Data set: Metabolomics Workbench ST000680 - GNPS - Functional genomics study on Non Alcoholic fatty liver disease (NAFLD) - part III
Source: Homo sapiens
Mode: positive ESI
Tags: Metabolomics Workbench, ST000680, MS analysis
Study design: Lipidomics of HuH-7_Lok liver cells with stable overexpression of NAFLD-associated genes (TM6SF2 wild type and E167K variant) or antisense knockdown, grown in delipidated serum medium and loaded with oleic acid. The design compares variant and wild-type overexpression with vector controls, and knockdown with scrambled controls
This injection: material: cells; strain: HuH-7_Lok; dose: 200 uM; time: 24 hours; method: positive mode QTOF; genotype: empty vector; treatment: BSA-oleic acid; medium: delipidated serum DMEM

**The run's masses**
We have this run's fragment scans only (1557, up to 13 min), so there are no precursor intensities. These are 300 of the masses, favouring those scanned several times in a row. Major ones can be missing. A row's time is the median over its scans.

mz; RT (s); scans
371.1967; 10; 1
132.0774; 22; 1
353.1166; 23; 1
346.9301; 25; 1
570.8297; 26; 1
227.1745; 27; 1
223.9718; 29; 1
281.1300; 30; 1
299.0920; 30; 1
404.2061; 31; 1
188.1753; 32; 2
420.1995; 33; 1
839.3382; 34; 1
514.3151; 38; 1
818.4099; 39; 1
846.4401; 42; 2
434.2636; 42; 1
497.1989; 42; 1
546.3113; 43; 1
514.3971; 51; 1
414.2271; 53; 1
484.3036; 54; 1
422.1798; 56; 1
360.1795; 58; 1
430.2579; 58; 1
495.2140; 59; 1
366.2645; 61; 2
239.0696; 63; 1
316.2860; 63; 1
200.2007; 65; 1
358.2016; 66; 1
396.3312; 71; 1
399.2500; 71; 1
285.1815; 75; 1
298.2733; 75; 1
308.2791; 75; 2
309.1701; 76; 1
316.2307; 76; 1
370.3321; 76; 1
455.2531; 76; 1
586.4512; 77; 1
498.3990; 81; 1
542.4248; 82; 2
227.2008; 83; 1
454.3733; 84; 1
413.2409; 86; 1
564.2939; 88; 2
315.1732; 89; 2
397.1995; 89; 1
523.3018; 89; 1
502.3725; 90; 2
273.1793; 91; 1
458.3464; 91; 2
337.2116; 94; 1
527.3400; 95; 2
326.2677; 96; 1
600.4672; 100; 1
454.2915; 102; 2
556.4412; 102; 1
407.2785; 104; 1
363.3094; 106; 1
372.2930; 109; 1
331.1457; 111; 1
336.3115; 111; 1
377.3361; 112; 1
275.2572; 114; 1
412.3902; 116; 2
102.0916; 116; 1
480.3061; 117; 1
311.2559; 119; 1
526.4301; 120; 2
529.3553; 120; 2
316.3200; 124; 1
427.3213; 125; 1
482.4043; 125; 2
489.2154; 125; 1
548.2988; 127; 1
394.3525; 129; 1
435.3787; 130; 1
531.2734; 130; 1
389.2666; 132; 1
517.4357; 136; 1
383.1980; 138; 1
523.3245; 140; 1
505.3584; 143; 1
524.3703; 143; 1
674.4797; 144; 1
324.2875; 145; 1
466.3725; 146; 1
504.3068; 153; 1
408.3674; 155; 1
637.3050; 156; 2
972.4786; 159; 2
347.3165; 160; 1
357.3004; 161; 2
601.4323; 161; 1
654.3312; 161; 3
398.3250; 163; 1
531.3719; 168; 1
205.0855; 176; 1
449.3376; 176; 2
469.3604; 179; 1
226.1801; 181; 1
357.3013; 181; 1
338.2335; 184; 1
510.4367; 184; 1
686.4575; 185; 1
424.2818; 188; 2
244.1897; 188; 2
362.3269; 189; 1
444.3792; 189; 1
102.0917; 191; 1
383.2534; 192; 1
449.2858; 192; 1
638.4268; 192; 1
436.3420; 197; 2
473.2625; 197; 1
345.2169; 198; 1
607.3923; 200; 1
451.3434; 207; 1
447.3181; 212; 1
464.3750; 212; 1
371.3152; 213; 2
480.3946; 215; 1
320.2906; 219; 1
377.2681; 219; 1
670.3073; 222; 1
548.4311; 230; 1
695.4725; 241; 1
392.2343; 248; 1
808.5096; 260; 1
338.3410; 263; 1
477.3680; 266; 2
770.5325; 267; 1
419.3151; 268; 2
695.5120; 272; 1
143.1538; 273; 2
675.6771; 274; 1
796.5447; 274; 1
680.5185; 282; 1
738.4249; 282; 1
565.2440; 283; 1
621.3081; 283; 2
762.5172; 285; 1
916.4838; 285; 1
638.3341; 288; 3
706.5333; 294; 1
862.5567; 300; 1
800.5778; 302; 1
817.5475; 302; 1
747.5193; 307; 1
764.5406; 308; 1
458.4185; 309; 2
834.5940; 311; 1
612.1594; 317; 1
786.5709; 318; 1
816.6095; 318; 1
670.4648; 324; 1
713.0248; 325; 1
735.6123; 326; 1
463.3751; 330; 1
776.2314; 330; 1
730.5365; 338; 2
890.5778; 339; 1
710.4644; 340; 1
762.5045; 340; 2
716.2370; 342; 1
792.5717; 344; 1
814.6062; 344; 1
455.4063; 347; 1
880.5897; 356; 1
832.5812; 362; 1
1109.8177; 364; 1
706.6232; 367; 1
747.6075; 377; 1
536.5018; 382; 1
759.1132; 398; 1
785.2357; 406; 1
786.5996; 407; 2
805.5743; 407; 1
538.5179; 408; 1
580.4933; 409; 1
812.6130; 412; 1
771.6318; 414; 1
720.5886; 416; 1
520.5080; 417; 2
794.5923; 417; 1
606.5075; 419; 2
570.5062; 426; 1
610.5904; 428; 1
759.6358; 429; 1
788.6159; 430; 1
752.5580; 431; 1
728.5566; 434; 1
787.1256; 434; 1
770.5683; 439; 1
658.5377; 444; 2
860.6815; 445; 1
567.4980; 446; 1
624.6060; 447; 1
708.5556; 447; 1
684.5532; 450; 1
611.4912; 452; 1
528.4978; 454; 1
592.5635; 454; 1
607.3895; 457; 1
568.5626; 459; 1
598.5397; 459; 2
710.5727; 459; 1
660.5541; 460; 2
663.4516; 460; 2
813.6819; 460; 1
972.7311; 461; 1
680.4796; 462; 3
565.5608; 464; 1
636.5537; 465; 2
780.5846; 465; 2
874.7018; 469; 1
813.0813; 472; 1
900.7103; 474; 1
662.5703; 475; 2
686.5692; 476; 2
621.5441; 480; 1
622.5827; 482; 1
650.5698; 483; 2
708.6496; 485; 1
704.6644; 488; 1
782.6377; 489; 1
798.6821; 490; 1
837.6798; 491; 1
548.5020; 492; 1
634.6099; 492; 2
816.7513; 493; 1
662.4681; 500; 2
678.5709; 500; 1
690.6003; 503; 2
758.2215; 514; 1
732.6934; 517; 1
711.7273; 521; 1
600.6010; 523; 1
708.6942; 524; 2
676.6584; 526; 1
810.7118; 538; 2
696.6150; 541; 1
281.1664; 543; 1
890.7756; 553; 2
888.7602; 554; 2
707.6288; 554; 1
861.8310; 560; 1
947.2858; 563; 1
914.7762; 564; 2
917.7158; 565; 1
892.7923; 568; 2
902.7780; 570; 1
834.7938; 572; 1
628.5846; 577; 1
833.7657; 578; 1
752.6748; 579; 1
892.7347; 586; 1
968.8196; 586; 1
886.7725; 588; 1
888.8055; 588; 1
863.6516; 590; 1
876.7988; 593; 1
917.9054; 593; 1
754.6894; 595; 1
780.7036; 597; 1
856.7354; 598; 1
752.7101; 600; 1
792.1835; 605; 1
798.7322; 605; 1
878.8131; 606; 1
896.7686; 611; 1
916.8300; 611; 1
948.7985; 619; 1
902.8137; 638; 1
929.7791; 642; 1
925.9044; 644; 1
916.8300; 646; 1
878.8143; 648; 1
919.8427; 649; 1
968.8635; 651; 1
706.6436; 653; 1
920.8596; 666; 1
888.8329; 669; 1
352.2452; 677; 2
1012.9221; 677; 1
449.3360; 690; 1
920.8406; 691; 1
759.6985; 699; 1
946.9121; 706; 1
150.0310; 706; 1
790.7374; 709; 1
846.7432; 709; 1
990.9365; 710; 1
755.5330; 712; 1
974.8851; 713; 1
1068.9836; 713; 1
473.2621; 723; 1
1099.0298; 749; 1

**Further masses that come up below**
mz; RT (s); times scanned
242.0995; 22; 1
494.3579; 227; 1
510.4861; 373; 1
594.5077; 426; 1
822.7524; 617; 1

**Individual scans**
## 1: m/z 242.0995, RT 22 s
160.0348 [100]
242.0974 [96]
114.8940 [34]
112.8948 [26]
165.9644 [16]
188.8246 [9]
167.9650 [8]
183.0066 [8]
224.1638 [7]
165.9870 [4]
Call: Likely pantothenic acid, CC(C)(CO)C(O)C(=O)NCCC(=O)O (C9H17NO5, [M+Na]+). Another ion of the same compound would help confirm this. (p = 0.82)

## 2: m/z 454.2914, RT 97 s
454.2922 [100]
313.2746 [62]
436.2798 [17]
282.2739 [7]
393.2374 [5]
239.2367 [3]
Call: LPE 16:0, C21H44NO7P, [M+H]+; lysophosphatidylethanolamine by its class-specific fragments.
Fragment ions: m/z 239.2367 C16H31O+; m/z 313.2746 C19H37O3+; m/z 393.2374 C19H38O6P+; m/z 436.2798 C21H43NO6P+; m/z 454.2922 precursor

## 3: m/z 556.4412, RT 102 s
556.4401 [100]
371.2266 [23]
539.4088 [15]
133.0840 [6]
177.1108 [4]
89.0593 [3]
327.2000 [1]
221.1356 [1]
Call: Tentatively Octaethylene glycol monododecyl ether, CCCCCCCCCCCCOCCOCCOCCOCCOCCOCCOCCOCCO or a related isomer (C28H58O9, [M+NH4]+). (p = 0.54). Class: Organooxygen compounds. This scan alone may not settle the call.
Fragment ions: m/z 89.0593 C4H9O2+; m/z 327.2000 C14H31O8+; m/z 371.2266 C16H35O9+; m/z 556.4401 precursor

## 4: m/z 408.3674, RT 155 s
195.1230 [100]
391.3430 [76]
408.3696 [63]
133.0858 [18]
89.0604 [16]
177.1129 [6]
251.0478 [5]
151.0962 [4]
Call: Tentatively 2-[2-[2-(2-tetradecoxyethoxy)ethoxy]ethoxy]ethanol, CCCCCCCCCCCCCCOCCOCCOCCOCCO or a related isomer (C22H46O5, [M+NH4]+). (p = 0.51). Class: Organooxygen compounds.
Fragment ions: m/z 151.0962 C6H15O4+; m/z 195.1230 C8H19O5+; m/z 391.3430 C22H47O5+; m/z 408.3696 precursor

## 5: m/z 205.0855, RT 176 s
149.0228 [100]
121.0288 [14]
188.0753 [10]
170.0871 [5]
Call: Likely Monobutyl phthalate, CCCCOC(=O)c1ccccc1C(=O)O or a close isomer (C12H14O4, [M+H-H2O]+). (p = 0.80). Class: Benzene and substituted derivatives.
Possible structures for C12H14O4 [M+H-H2O]+ (probability): 38% Monobutyl phthalate, CCCCOC(=O)c1ccccc1C(=O)O; 62% other
Fragment ions: m/z 121.0288 C7H5O2+; m/z 149.0228 C8H5O3+

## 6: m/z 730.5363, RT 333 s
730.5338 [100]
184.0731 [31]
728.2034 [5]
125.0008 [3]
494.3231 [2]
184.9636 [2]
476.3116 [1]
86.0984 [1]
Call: Level 3: PC 32:2 | C40H76NO8P | [M+H]+.
Fragment ions: m/z 184.0731 C5H15NO4P+; m/z 476.3116 C24H47NO6P+; m/z 494.3231 C24H49NO7P+; m/z 730.5338 precursor

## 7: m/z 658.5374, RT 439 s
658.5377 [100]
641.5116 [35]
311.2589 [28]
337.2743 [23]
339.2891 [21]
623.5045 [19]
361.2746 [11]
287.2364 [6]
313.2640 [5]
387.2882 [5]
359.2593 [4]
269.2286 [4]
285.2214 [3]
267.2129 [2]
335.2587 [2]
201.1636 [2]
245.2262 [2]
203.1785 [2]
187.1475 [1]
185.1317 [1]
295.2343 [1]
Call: diacylglycerol; DG 38:6; C41H68O5; [M+NH4]+.
Fragment ions: m/z 185.1317 C14H17+; m/z 187.1475 C14H19+; m/z 201.1636 C15H21+; m/z 203.1785 C15H23+; m/z 245.2262 C18H29+; m/z 285.2214 C20H29O+; m/z 287.2364 C20H31O+; m/z 311.2589 C19H35O3+; m/z 335.2587 C21H35O3+; m/z 337.2743 C21H37O3+; m/z 339.2891 C21H39O3+; m/z 359.2593 C23H35O3+; m/z 361.2746 C23H37O3+; m/z 387.2882 C25H39O3+; m/z 623.5045 C41H67O4+; m/z 641.5116 C41H69O5+; m/z 658.5377 precursor

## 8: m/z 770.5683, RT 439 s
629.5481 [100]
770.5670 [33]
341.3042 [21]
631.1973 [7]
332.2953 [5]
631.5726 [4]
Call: [M+H]+ of PE 38:3, C43H80NO8P (rule-based lipid annotation).
Fragment ions: m/z 332.2953 C22H38NO+; m/z 341.3042 C21H41O3+; m/z 629.5481 C41H73O4+; m/z 770.5670 precursor

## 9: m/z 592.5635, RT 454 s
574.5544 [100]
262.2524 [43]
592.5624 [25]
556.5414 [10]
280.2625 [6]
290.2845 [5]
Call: Tentatively the lipid Cer 38:2;O2 (C38H73NO3, [M+H]+). (p = 0.59).
Fragment ions: m/z 262.2524 C18H32N+; m/z 280.2625 C18H34NO+; m/z 290.2845 C20H36N+; m/z 556.5414 C38H70NO+; m/z 574.5544 C38H72NO2+; m/z 592.5624 precursor

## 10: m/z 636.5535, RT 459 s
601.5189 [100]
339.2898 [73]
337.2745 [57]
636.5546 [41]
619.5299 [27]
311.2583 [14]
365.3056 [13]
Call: Lipid: DG 18:1_18:2 (C39H70O5, [M+NH4]+).
Fragment ions: m/z 311.2583 C19H35O3+; m/z 337.2745 C21H37O3+; m/z 339.2898 C21H39O3+; m/z 365.3056 C23H41O3+; m/z 601.5189 C39H69O4+; m/z 619.5299 C39H71O5+; m/z 636.5546 precursor

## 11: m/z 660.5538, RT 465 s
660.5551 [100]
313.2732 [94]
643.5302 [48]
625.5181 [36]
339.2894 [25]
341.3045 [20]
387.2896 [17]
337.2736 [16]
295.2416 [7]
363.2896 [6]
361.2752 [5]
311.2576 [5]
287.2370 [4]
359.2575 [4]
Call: diacylglycerol; DG 38:5; C41H70O5; [M+NH4]+.
Fragment ions: m/z 287.2370 C20H31O+; m/z 295.2416 C22H31+; m/z 311.2576 C19H35O3+; m/z 313.2732 C19H37O3+; m/z 337.2736 C21H37O3+; m/z 339.2894 C21H39O3+; m/z 341.3045 C21H41O3+; m/z 359.2575 C23H35O3+; m/z 361.2752 C23H37O3+; m/z 363.2896 C23H39O3+; m/z 387.2896 C25H39O3+; m/z 625.5181 C41H69O4+; m/z 643.5302 C41H71O5+; m/z 660.5551 precursor

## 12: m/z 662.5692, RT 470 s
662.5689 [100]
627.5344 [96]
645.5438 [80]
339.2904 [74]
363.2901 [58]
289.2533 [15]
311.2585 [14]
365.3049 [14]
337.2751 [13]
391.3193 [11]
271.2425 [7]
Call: Level 3: DG 18:1_20:3 | C41H72O5 | [M+NH4]+.
Fragment ions: m/z 271.2425 C20H31+; m/z 289.2533 C20H33O+; m/z 311.2585 C19H35O3+; m/z 337.2751 C21H37O3+; m/z 339.2904 C21H39O3+; m/z 363.2901 C23H39O3+; m/z 365.3049 C23H41O3+; m/z 391.3193 C25H43O3+; m/z 627.5344 C41H71O4+; m/z 645.5438 C41H73O5+; m/z 662.5689 precursor

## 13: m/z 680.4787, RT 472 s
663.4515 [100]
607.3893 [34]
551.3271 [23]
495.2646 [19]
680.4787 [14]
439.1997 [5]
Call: Likely Tris(2,4-di-tert-butylphenyl)phosphate, CC(C)(C)c1ccc(OP(=O)(Oc2ccc(C(C)(C)C)cc2C(C)(C)C)Oc2ccc(C(C)(C)C)cc2C(C)(C)C)c(C(C)(C)C)c1 (C42H63O4P, [M+NH4]+). (p = 0.73). Class: Organic phosphoric acids and derivatives.
Possible structures for C42H63O4P [M+NH4]+ (probability): 73% Tris(2,4-di-tert-butylphenyl)phosphate, CC(C)(C)c1ccc(OP(=O)(Oc2ccc(C(C)(C)C)cc2C(C)(C)C)Oc2ccc(C(C)(C)C)cc2C(C)(C)C)c(C(C)(C)C)c1; 4% tris(3,5-ditert-butylphenyl) phosphate, CC(C)(C)c1cc(OP(=O)(Oc2cc(C(C)(C)C)cc(C(C)(C)C)c2)Oc2cc(C(C)(C)C)cc(C(C)(C)C)c2)cc(C(C)(C)C)c1; 23% other
Fragment ions: m/z 495.2646 C30H40O4P+; m/z 551.3271 C34H48O4P+; m/z 607.3893 C38H56O4P+; m/z 663.4515 C42H64O4P+; m/z 680.4787 precursor

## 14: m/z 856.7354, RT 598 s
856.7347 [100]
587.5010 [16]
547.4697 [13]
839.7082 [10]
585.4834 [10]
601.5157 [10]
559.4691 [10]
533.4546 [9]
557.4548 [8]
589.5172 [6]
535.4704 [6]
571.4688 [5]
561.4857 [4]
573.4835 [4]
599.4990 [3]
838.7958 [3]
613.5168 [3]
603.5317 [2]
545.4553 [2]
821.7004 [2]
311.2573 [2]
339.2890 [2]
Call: Level 3: TG 51:5 | C54H94O6 | [M+NH4]+.
Fragment ions: m/z 311.2573 C19H35O3+; m/z 339.2890 C21H39O3+; m/z 533.4546 C34H61O4+; m/z 535.4704 C34H63O4+; m/z 545.4553 C35H61O4+; m/z 547.4697 C35H63O4+; m/z 557.4548 C36H61O4+; m/z 559.4691 C36H63O4+; m/z 561.4857 C36H65O4+; m/z 571.4688 C37H63O4+; m/z 573.4835 C37H65O4+; m/z 585.4834 C38H65O4+; m/z 587.5010 C38H67O4+; m/z 589.5172 C38H69O4+; m/z 599.4990 C39H67O4+; m/z 601.5157 C39H69O4+; m/z 603.5317 C39H71O4+; m/z 613.5168 C40H69O4+; m/z 821.7004 C54H93O5+; m/z 839.7082 C54H95O6+; m/z 856.7347 precursor

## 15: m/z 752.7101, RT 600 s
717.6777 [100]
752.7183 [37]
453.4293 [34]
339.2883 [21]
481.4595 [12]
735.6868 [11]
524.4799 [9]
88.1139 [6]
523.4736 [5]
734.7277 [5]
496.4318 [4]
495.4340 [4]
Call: diacylglycerol; DG 18:1_26:0; C47H90O5; [M+NH4]+.
Fragment ions: m/z 339.2883 C21H39O3+; m/z 453.4293 C29H57O3+; m/z 481.4595 C31H61O3+; m/z 523.4736 C33H63O4+; m/z 717.6777 C47H89O4+; m/z 735.6868 C47H91O5+; m/z 752.7183 precursor

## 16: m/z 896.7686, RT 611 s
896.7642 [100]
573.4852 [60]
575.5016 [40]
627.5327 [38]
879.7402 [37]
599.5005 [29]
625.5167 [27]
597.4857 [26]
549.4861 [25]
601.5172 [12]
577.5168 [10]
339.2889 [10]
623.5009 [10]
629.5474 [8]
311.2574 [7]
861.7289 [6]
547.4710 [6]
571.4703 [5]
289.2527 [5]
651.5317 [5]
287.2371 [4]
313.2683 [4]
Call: [M+NH4]+ of TG 54:6, C57H98O6 (rule-based lipid annotation).
Fragment ions: m/z 287.2371 C20H31O+; m/z 289.2527 C20H33O+; m/z 311.2574 C19H35O3+; m/z 339.2889 C21H39O3+; m/z 547.4710 C35H63O4+; m/z 549.4861 C35H65O4+; m/z 571.4703 C37H63O4+; m/z 573.4852 C37H65O4+; m/z 575.5016 C37H67O4+; m/z 577.5168 C37H69O4+; m/z 597.4857 C39H65O4+; m/z 599.5005 C39H67O4+; m/z 601.5172 C39H69O4+; m/z 623.5009 C41H67O4+; m/z 625.5167 C41H69O4+; m/z 627.5327 C41H71O4+; m/z 629.5474 C41H73O4+; m/z 651.5317 C43H71O4+; m/z 861.7289 C57H97O5+; m/z 879.7402 C57H99O6+; m/z 896.7642 precursor

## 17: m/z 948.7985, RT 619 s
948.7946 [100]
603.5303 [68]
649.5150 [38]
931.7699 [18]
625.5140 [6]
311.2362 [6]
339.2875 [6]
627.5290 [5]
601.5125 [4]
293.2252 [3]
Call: Lipid: TG 58:8 (C61H102O6, [M+NH4]+). Only the total of carbons and double bonds is known.
Fragment ions: m/z 293.2252 C22H29+; m/z 311.2362 C22H31O+; m/z 339.2875 C21H39O3+; m/z 603.5303 C39H71O4+; m/z 649.5150 C43H69O4+; m/z 931.7699 C61H103O6+; m/z 948.7946 precursor

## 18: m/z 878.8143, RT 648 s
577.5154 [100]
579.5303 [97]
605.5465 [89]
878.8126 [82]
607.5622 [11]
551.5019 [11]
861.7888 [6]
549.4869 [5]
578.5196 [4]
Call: Lipid: TG 52:1 (C55H104O6, [M+NH4]+).
Fragment ions: m/z 549.4869 C35H65O4+; m/z 551.5019 C35H67O4+; m/z 577.5154 C37H69O4+; m/z 605.5465 C39H73O4+; m/z 607.5622 C39H75O4+; m/z 861.7888 C55H105O6+; m/z 878.8126 precursor

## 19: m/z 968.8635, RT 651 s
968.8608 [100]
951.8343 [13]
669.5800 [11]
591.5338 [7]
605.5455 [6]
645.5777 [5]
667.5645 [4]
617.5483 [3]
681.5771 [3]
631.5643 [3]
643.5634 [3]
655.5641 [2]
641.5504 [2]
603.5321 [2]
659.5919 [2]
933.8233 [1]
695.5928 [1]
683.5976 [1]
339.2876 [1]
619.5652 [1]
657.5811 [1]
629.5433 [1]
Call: triacylglycerol; TG 59:5; C62H110O6; [M+NH4]+.
Fragment ions: m/z 339.2876 C21H39O3+; m/z 591.5338 C38H71O4+; m/z 603.5321 C39H71O4+; m/z 617.5483 C40H73O4+; m/z 619.5652 C40H75O4+; m/z 631.5643 C41H75O4+; m/z 641.5504 C42H73O4+; m/z 643.5634 C42H75O4+; m/z 645.5777 C42H77O4+; m/z 655.5641 C43H75O4+; m/z 657.5811 C43H77O4+; m/z 667.5645 C44H75O4+; m/z 669.5800 C44H77O4+; m/z 681.5771 C45H77O4+; m/z 683.5976 C45H79O4+; m/z 695.5928 C46H79O4+; m/z 933.8233 C62H109O5+; m/z 951.8343 C62H111O6+; m/z 968.8608 precursor

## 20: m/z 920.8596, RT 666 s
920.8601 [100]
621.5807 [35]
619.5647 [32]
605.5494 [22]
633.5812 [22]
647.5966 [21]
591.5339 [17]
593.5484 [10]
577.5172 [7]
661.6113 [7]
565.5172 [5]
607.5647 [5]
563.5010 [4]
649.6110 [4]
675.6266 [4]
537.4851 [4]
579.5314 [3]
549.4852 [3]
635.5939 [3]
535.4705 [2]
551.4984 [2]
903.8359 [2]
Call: triacylglycerol; TG 55:1; C58H110O6; [M+NH4]+.
Fragment ions: m/z 535.4705 C34H63O4+; m/z 537.4851 C34H65O4+; m/z 549.4852 C35H65O4+; m/z 563.5010 C36H67O4+; m/z 565.5172 C36H69O4+; m/z 577.5172 C37H69O4+; m/z 579.5314 C37H71O4+; m/z 591.5339 C38H71O4+; m/z 593.5484 C38H73O4+; m/z 605.5494 C39H73O4+; m/z 607.5647 C39H75O4+; m/z 619.5647 C40H75O4+; m/z 621.5807 C40H77O4+; m/z 633.5812 C41H77O4+; m/z 635.5939 C41H79O4+; m/z 647.5966 C42H79O4+; m/z 649.6110 C42H81O4+; m/z 661.6113 C43H81O4+; m/z 675.6266 C44H83O4+; m/z 903.8359 C58H111O6+; m/z 920.8601 precursor

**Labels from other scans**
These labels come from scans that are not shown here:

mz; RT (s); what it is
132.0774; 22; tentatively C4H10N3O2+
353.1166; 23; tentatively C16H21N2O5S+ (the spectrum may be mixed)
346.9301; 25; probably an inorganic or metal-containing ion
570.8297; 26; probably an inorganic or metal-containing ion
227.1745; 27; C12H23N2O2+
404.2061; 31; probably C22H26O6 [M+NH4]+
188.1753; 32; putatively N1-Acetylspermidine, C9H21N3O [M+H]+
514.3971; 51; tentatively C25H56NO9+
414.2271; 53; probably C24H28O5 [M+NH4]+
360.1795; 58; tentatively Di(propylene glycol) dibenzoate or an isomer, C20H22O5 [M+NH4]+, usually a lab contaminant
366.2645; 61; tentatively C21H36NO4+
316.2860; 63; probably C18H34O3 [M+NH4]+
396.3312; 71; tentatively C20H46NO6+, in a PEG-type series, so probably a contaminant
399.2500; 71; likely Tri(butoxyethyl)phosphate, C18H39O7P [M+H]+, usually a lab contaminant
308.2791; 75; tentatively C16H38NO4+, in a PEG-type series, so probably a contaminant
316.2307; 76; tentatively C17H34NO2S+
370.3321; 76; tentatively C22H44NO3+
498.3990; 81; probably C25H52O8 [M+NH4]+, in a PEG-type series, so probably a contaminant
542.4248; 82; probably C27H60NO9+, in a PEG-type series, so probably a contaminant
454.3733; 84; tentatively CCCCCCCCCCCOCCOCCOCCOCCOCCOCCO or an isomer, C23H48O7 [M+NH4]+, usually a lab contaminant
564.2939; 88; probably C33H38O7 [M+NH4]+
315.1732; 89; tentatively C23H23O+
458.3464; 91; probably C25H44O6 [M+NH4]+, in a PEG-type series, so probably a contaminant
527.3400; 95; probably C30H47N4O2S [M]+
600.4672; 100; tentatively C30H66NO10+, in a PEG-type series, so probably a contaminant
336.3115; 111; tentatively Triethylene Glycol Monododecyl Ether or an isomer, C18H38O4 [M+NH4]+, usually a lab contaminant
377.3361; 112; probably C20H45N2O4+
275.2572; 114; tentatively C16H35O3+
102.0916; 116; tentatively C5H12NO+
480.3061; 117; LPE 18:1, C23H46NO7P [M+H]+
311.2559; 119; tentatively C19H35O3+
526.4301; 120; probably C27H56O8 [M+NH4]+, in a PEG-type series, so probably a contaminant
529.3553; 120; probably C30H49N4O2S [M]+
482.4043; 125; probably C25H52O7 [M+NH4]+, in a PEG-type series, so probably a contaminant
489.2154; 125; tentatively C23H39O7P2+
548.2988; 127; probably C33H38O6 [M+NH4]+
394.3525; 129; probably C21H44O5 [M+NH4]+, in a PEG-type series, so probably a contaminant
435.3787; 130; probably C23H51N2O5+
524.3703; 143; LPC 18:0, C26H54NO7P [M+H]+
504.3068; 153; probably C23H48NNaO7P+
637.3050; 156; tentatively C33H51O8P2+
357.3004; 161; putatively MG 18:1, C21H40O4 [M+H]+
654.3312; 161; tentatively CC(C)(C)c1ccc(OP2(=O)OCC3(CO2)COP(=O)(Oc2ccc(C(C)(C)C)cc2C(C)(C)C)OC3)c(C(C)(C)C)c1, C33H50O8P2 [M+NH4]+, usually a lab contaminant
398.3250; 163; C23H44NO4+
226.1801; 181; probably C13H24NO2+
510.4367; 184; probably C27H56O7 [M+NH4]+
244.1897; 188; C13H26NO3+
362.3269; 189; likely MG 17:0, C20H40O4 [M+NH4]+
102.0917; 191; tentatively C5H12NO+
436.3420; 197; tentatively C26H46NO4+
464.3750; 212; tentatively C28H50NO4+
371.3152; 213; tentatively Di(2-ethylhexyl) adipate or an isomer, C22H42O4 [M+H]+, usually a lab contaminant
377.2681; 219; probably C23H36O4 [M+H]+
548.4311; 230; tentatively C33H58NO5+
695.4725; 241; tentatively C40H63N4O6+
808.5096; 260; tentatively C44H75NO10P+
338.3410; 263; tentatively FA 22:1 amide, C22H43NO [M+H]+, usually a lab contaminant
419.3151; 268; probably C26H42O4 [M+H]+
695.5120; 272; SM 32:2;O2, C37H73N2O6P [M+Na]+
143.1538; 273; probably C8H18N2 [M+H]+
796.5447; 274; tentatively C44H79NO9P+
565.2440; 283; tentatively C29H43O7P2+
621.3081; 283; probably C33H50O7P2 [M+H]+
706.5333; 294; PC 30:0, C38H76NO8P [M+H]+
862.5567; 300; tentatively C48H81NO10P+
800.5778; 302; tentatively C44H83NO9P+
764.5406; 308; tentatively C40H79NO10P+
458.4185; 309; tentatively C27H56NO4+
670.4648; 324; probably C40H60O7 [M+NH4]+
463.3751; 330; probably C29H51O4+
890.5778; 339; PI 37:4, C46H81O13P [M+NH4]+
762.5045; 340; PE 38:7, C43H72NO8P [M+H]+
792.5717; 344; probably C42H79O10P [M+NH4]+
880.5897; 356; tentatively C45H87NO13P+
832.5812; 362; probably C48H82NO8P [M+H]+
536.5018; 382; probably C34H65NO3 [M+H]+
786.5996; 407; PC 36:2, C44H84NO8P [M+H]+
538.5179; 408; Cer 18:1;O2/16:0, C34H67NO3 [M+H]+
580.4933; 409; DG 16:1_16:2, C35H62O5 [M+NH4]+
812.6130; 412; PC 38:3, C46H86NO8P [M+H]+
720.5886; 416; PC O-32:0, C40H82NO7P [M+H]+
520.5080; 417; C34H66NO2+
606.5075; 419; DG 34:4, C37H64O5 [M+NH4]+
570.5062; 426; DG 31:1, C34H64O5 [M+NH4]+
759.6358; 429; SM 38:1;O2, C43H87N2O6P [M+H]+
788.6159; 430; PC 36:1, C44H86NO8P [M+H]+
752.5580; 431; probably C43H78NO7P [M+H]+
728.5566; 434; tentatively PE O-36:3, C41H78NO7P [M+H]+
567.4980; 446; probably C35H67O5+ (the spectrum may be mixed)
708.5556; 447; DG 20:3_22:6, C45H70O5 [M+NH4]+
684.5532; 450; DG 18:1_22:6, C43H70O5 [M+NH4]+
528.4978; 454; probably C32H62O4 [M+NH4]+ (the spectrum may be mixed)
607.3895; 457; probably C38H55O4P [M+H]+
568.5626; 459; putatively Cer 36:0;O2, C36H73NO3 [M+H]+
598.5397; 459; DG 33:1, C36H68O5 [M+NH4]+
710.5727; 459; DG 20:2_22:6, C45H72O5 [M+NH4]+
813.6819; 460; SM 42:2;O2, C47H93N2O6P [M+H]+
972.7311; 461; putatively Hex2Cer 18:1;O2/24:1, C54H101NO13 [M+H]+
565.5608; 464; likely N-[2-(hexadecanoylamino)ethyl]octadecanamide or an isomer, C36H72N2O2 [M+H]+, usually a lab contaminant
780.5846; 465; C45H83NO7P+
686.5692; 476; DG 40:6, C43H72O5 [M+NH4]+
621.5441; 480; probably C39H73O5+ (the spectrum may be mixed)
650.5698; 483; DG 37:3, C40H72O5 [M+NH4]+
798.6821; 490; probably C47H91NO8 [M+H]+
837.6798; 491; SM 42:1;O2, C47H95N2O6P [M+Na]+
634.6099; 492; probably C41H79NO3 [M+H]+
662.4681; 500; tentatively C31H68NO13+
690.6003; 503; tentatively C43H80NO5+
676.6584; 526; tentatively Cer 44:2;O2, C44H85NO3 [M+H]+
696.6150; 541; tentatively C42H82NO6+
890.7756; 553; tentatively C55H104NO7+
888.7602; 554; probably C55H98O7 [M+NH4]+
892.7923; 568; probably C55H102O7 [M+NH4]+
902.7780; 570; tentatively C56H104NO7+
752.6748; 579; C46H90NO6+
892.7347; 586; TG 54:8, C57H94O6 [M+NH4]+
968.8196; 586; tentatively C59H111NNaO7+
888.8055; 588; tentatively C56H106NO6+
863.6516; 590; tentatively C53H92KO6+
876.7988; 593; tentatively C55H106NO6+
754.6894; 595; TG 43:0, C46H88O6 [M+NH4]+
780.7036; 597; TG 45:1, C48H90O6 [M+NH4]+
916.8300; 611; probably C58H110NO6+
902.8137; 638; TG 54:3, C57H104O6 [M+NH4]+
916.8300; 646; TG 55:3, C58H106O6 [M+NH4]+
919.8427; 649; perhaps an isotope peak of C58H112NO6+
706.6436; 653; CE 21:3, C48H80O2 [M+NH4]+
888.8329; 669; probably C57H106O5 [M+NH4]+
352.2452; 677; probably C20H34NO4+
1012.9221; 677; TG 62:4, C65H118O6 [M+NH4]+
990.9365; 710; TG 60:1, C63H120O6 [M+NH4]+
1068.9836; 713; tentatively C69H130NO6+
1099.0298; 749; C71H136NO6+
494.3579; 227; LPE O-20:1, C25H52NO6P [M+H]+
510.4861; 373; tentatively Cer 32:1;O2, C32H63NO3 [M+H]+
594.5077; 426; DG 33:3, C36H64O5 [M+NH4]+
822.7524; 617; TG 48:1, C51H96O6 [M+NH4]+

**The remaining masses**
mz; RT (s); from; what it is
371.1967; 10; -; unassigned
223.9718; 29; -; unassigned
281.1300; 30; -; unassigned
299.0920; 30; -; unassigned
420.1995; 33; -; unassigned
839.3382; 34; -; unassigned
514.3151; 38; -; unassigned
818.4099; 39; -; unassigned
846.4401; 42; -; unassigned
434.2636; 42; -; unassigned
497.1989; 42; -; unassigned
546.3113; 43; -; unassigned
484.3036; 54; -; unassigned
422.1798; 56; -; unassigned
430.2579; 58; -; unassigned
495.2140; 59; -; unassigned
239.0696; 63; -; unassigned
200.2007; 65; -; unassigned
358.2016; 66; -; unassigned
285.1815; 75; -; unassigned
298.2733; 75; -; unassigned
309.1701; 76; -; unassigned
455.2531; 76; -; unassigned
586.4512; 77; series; likely a PEG-type polymer or detergent, in a series 44.026 Da apart in neutral mass
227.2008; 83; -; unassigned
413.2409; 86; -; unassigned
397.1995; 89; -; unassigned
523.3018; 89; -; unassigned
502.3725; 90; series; likely a PEG-type polymer or detergent, in a series 44.026 Da apart in neutral mass
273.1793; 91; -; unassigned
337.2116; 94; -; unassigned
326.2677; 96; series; likely a PEG-type polymer or detergent, in a series 44.026 Da apart in neutral mass
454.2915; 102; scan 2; LPE 16:0, C21H44NO7P [M+H]+
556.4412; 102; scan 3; tentatively Octaethylene glycol monododecyl ether or an isomer, C28H58O9 [M+NH4]+, usually a lab contaminant
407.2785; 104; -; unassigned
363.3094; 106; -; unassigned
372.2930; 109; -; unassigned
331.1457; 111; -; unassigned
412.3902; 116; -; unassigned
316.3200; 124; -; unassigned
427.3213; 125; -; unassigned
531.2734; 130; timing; probably [M+H]+ of the molecule that gives 548.2988 (C33H38O6)
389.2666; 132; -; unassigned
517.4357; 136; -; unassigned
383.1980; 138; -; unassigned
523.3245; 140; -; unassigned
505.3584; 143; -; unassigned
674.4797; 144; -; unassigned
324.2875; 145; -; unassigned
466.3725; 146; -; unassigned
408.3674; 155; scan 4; tentatively 2-[2-[2-(2-tetradecoxyethoxy)ethoxy]ethoxy]ethanol or an isomer, C22H46O5 [M+NH4]+, usually a lab contaminant
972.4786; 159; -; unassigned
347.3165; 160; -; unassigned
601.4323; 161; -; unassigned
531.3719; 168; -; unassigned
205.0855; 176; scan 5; likely Monobutyl phthalate or an isomer, C12H14O4 [M+H-H2O]+, usually a lab contaminant
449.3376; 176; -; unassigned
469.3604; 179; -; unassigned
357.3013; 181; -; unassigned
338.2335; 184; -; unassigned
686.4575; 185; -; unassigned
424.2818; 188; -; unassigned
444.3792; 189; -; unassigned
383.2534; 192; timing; probably [M+K]+ of the molecule that gives 362.3269 (likely MG 17:0)
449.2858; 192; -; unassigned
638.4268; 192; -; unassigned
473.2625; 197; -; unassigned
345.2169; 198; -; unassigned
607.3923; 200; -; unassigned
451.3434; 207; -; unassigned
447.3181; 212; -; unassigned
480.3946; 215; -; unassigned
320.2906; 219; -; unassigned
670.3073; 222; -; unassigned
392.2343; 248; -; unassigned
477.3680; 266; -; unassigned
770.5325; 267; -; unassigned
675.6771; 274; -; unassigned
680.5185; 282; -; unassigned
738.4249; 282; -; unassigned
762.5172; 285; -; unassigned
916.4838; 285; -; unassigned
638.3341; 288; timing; probably [M+NH4]+ of the molecule that gives 621.3081 (C33H50O7P2)
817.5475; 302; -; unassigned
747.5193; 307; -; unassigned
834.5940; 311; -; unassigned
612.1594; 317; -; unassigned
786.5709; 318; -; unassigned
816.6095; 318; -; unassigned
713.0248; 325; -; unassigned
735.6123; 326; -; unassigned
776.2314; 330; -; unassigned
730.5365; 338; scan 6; PC 32:2, C40H76NO8P [M+H]+
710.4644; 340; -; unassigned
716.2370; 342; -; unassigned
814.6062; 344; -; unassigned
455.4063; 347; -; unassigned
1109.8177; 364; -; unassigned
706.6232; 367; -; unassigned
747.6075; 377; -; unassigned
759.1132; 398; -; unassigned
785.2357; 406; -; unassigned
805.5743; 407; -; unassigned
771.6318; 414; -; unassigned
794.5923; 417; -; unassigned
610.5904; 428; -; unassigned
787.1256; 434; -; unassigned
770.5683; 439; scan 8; PE 38:3, C43H80NO8P [M+H]+
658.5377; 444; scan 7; DG 38:6, C41H68O5 [M+NH4]+
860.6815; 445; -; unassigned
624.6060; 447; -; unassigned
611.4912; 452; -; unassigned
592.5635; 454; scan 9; tentatively Cer 38:2;O2, C38H73NO3 [M+H]+
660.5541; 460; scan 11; DG 38:5, C41H70O5 [M+NH4]+
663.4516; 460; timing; probably [M+H]+ of the molecule that gives 680.4796 (likely Tris(2,4-di-tert-butylphenyl)phosphate), usually a lab contaminant
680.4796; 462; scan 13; likely Tris(2,4-di-tert-butylphenyl)phosphate, C42H63O4P [M+NH4]+, usually a lab contaminant
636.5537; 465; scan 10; DG 18:1_18:2, C39H70O5 [M+NH4]+
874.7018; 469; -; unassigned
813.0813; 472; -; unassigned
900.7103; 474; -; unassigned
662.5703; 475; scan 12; DG 18:1_20:3, C41H72O5 [M+NH4]+
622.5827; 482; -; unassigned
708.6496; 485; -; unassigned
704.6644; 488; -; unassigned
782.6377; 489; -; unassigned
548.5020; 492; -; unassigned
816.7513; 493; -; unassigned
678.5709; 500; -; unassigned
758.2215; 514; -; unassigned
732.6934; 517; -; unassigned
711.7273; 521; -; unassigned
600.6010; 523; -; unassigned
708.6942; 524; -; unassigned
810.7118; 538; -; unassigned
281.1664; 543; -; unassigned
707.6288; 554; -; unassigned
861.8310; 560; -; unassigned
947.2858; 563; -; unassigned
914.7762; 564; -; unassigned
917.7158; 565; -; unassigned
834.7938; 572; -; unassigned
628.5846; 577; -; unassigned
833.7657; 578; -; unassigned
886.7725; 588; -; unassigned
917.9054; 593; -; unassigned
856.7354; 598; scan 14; TG 51:5, C54H94O6 [M+NH4]+
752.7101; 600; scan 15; DG 18:1_26:0, C47H90O5 [M+NH4]+
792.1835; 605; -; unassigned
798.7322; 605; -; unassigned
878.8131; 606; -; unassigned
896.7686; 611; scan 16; TG 54:6, C57H98O6 [M+NH4]+
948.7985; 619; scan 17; TG 58:8, C61H102O6 [M+NH4]+
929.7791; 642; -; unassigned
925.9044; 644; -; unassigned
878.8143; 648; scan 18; TG 52:1, C55H104O6 [M+NH4]+
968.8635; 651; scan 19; TG 59:5, C62H110O6 [M+NH4]+
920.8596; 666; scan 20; TG 55:1, C58H110O6 [M+NH4]+
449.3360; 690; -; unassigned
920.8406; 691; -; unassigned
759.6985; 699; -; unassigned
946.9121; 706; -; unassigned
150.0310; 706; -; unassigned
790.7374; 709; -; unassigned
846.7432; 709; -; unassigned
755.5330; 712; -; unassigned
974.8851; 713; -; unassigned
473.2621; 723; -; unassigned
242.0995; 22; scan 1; likely pantothenic acid, C9H17NO5 [M+Na]+

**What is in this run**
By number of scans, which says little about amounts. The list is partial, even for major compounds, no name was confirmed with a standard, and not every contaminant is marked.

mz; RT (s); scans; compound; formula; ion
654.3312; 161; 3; tentatively CC(C)(C)c1ccc(OP2(=O)OCC3(CO2)COP(=O)(Oc2ccc(C(C)(C)C)cc2C(C)(C)C)OC3)c(C(C)(C)C)c1, usually a lab contaminant; C33H50O8P2; [M+NH4]+
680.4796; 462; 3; likely Tris(2,4-di-tert-butylphenyl)phosphate, usually a lab contaminant; C42H63O4P; [M+NH4]+
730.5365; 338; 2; PC 32:2; C40H76NO8P; [M+H]+
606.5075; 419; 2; DG 34:4; C37H64O5; [M+NH4]+
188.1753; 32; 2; putatively N1-Acetylspermidine; C9H21N3O; [M+H]+
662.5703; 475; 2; DG 18:1_20:3; C41H72O5; [M+NH4]+
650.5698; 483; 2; DG 37:3; C40H72O5; [M+NH4]+
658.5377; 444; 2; DG 38:6; C41H68O5; [M+NH4]+
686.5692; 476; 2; DG 40:6; C43H72O5; [M+NH4]+
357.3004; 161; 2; putatively MG 18:1; C21H40O4; [M+H]+
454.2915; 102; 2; LPE 16:0; C21H44NO7P; [M+H]+
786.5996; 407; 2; PC 36:2; C44H84NO8P; [M+H]+
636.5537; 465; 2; DG 18:1_18:2; C39H70O5; [M+NH4]+
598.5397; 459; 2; DG 33:1; C36H68O5; [M+NH4]+
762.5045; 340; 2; PE 38:7; C43H72NO8P; [M+H]+
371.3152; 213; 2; tentatively Di(2-ethylhexyl) adipate or an isomer, usually a lab contaminant; C22H42O4; [M+H]+
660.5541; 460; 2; DG 38:5; C41H70O5; [M+NH4]+
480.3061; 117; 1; LPE 18:1; C23H46NO7P; [M+H]+
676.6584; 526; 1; tentatively Cer 44:2;O2; C44H85NO3; [M+H]+
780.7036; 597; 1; TG 45:1; C48H90O6; [M+NH4]+
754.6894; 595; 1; TG 43:0; C46H88O6; [M+NH4]+
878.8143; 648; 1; TG 52:1; C55H104O6; [M+NH4]+
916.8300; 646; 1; TG 55:3; C58H106O6; [M+NH4]+
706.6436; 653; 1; CE 21:3; C48H80O2; [M+NH4]+
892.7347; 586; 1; TG 54:8; C57H94O6; [M+NH4]+
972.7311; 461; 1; putatively Hex2Cer 18:1;O2/24:1; C54H101NO13; [M+H]+
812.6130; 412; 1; PC 38:3; C46H86NO8P; [M+H]+
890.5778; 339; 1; PI 37:4; C46H81O13P; [M+NH4]+
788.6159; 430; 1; PC 36:1; C44H86NO8P; [M+H]+
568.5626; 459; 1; putatively Cer 36:0;O2; C36H73NO3; [M+H]+
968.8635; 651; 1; TG 59:5; C62H110O6; [M+NH4]+
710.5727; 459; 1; DG 20:2_22:6; C45H72O5; [M+NH4]+
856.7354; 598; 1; TG 51:5; C54H94O6; [M+NH4]+
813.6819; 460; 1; SM 42:2;O2; C47H93N2O6P; [M+H]+
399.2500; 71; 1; likely Tri(butoxyethyl)phosphate, usually a lab contaminant; C18H39O7P; [M+H]+
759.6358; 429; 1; SM 38:1;O2; C43H87N2O6P; [M+H]+
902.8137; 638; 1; TG 54:3; C57H104O6; [M+NH4]+
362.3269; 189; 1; likely MG 17:0; C20H40O4; [M+NH4]+
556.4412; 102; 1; tentatively Octaethylene glycol monododecyl ether or an isomer, usually a lab contaminant; C28H58O9; [M+NH4]+
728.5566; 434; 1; tentatively PE O-36:3; C41H78NO7P; [M+H]+
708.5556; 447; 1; DG 20:3_22:6; C45H70O5; [M+NH4]+
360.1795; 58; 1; tentatively Di(propylene glycol) dibenzoate or an isomer, usually a lab contaminant; C20H22O5; [M+NH4]+
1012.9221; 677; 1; TG 62:4; C65H118O6; [M+NH4]+
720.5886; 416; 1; PC O-32:0; C40H82NO7P; [M+H]+
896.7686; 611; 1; TG 54:6; C57H98O6; [M+NH4]+
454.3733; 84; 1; tentatively CCCCCCCCCCCOCCOCCOCCOCCOCCOCCO or an isomer, usually a lab contaminant; C23H48O7; [M+NH4]+
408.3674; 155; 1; tentatively 2-[2-[2-(2-tetradecoxyethoxy)ethoxy]ethoxy]ethanol or an isomer, usually a lab contaminant; C22H46O5; [M+NH4]+
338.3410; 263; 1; tentatively FA 22:1 amide, usually a lab contaminant; C22H43NO; [M+H]+
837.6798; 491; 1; SM 42:1;O2; C47H95N2O6P; [M+Na]+
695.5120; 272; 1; SM 32:2;O2; C37H73N2O6P; [M+Na]+
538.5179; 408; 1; Cer 18:1;O2/16:0; C34H67NO3; [M+H]+
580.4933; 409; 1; DG 16:1_16:2; C35H62O5; [M+NH4]+
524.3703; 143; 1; LPC 18:0; C26H54NO7P; [M+H]+
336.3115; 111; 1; tentatively Triethylene Glycol Monododecyl Ether or an isomer, usually a lab contaminant; C18H38O4; [M+NH4]+
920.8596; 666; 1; TG 55:1; C58H110O6; [M+NH4]+
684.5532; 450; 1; DG 18:1_22:6; C43H70O5; [M+NH4]+
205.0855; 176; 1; likely Monobutyl phthalate or an isomer, usually a lab contaminant; C12H14O4; [M+H-H2O]+
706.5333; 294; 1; PC 30:0; C38H76NO8P; [M+H]+
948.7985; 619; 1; TG 58:8; C61H102O6; [M+NH4]+
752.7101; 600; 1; DG 18:1_26:0; C47H90O5; [M+NH4]+
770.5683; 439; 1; PE 38:3; C43H80NO8P; [M+H]+
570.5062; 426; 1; DG 31:1; C34H64O5; [M+NH4]+
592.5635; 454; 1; tentatively Cer 38:2;O2; C38H73NO3; [M+H]+
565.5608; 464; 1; likely N-[2-(hexadecanoylamino)ethyl]octadecanamide or an isomer, usually a lab contaminant; C36H72N2O2; [M+H]+
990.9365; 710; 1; TG 60:1; C63H120O6; [M+NH4]+
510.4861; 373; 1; tentatively Cer 32:1;O2; C32H63NO3; [M+H]+
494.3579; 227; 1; LPE O-20:1; C25H52NO6P; [M+H]+
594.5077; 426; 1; DG 33:3; C36H64O5; [M+NH4]+
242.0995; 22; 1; likely pantothenic acid; C9H17NO5; [M+Na]+
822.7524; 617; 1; TG 48:1; C51H96O6; [M+NH4]+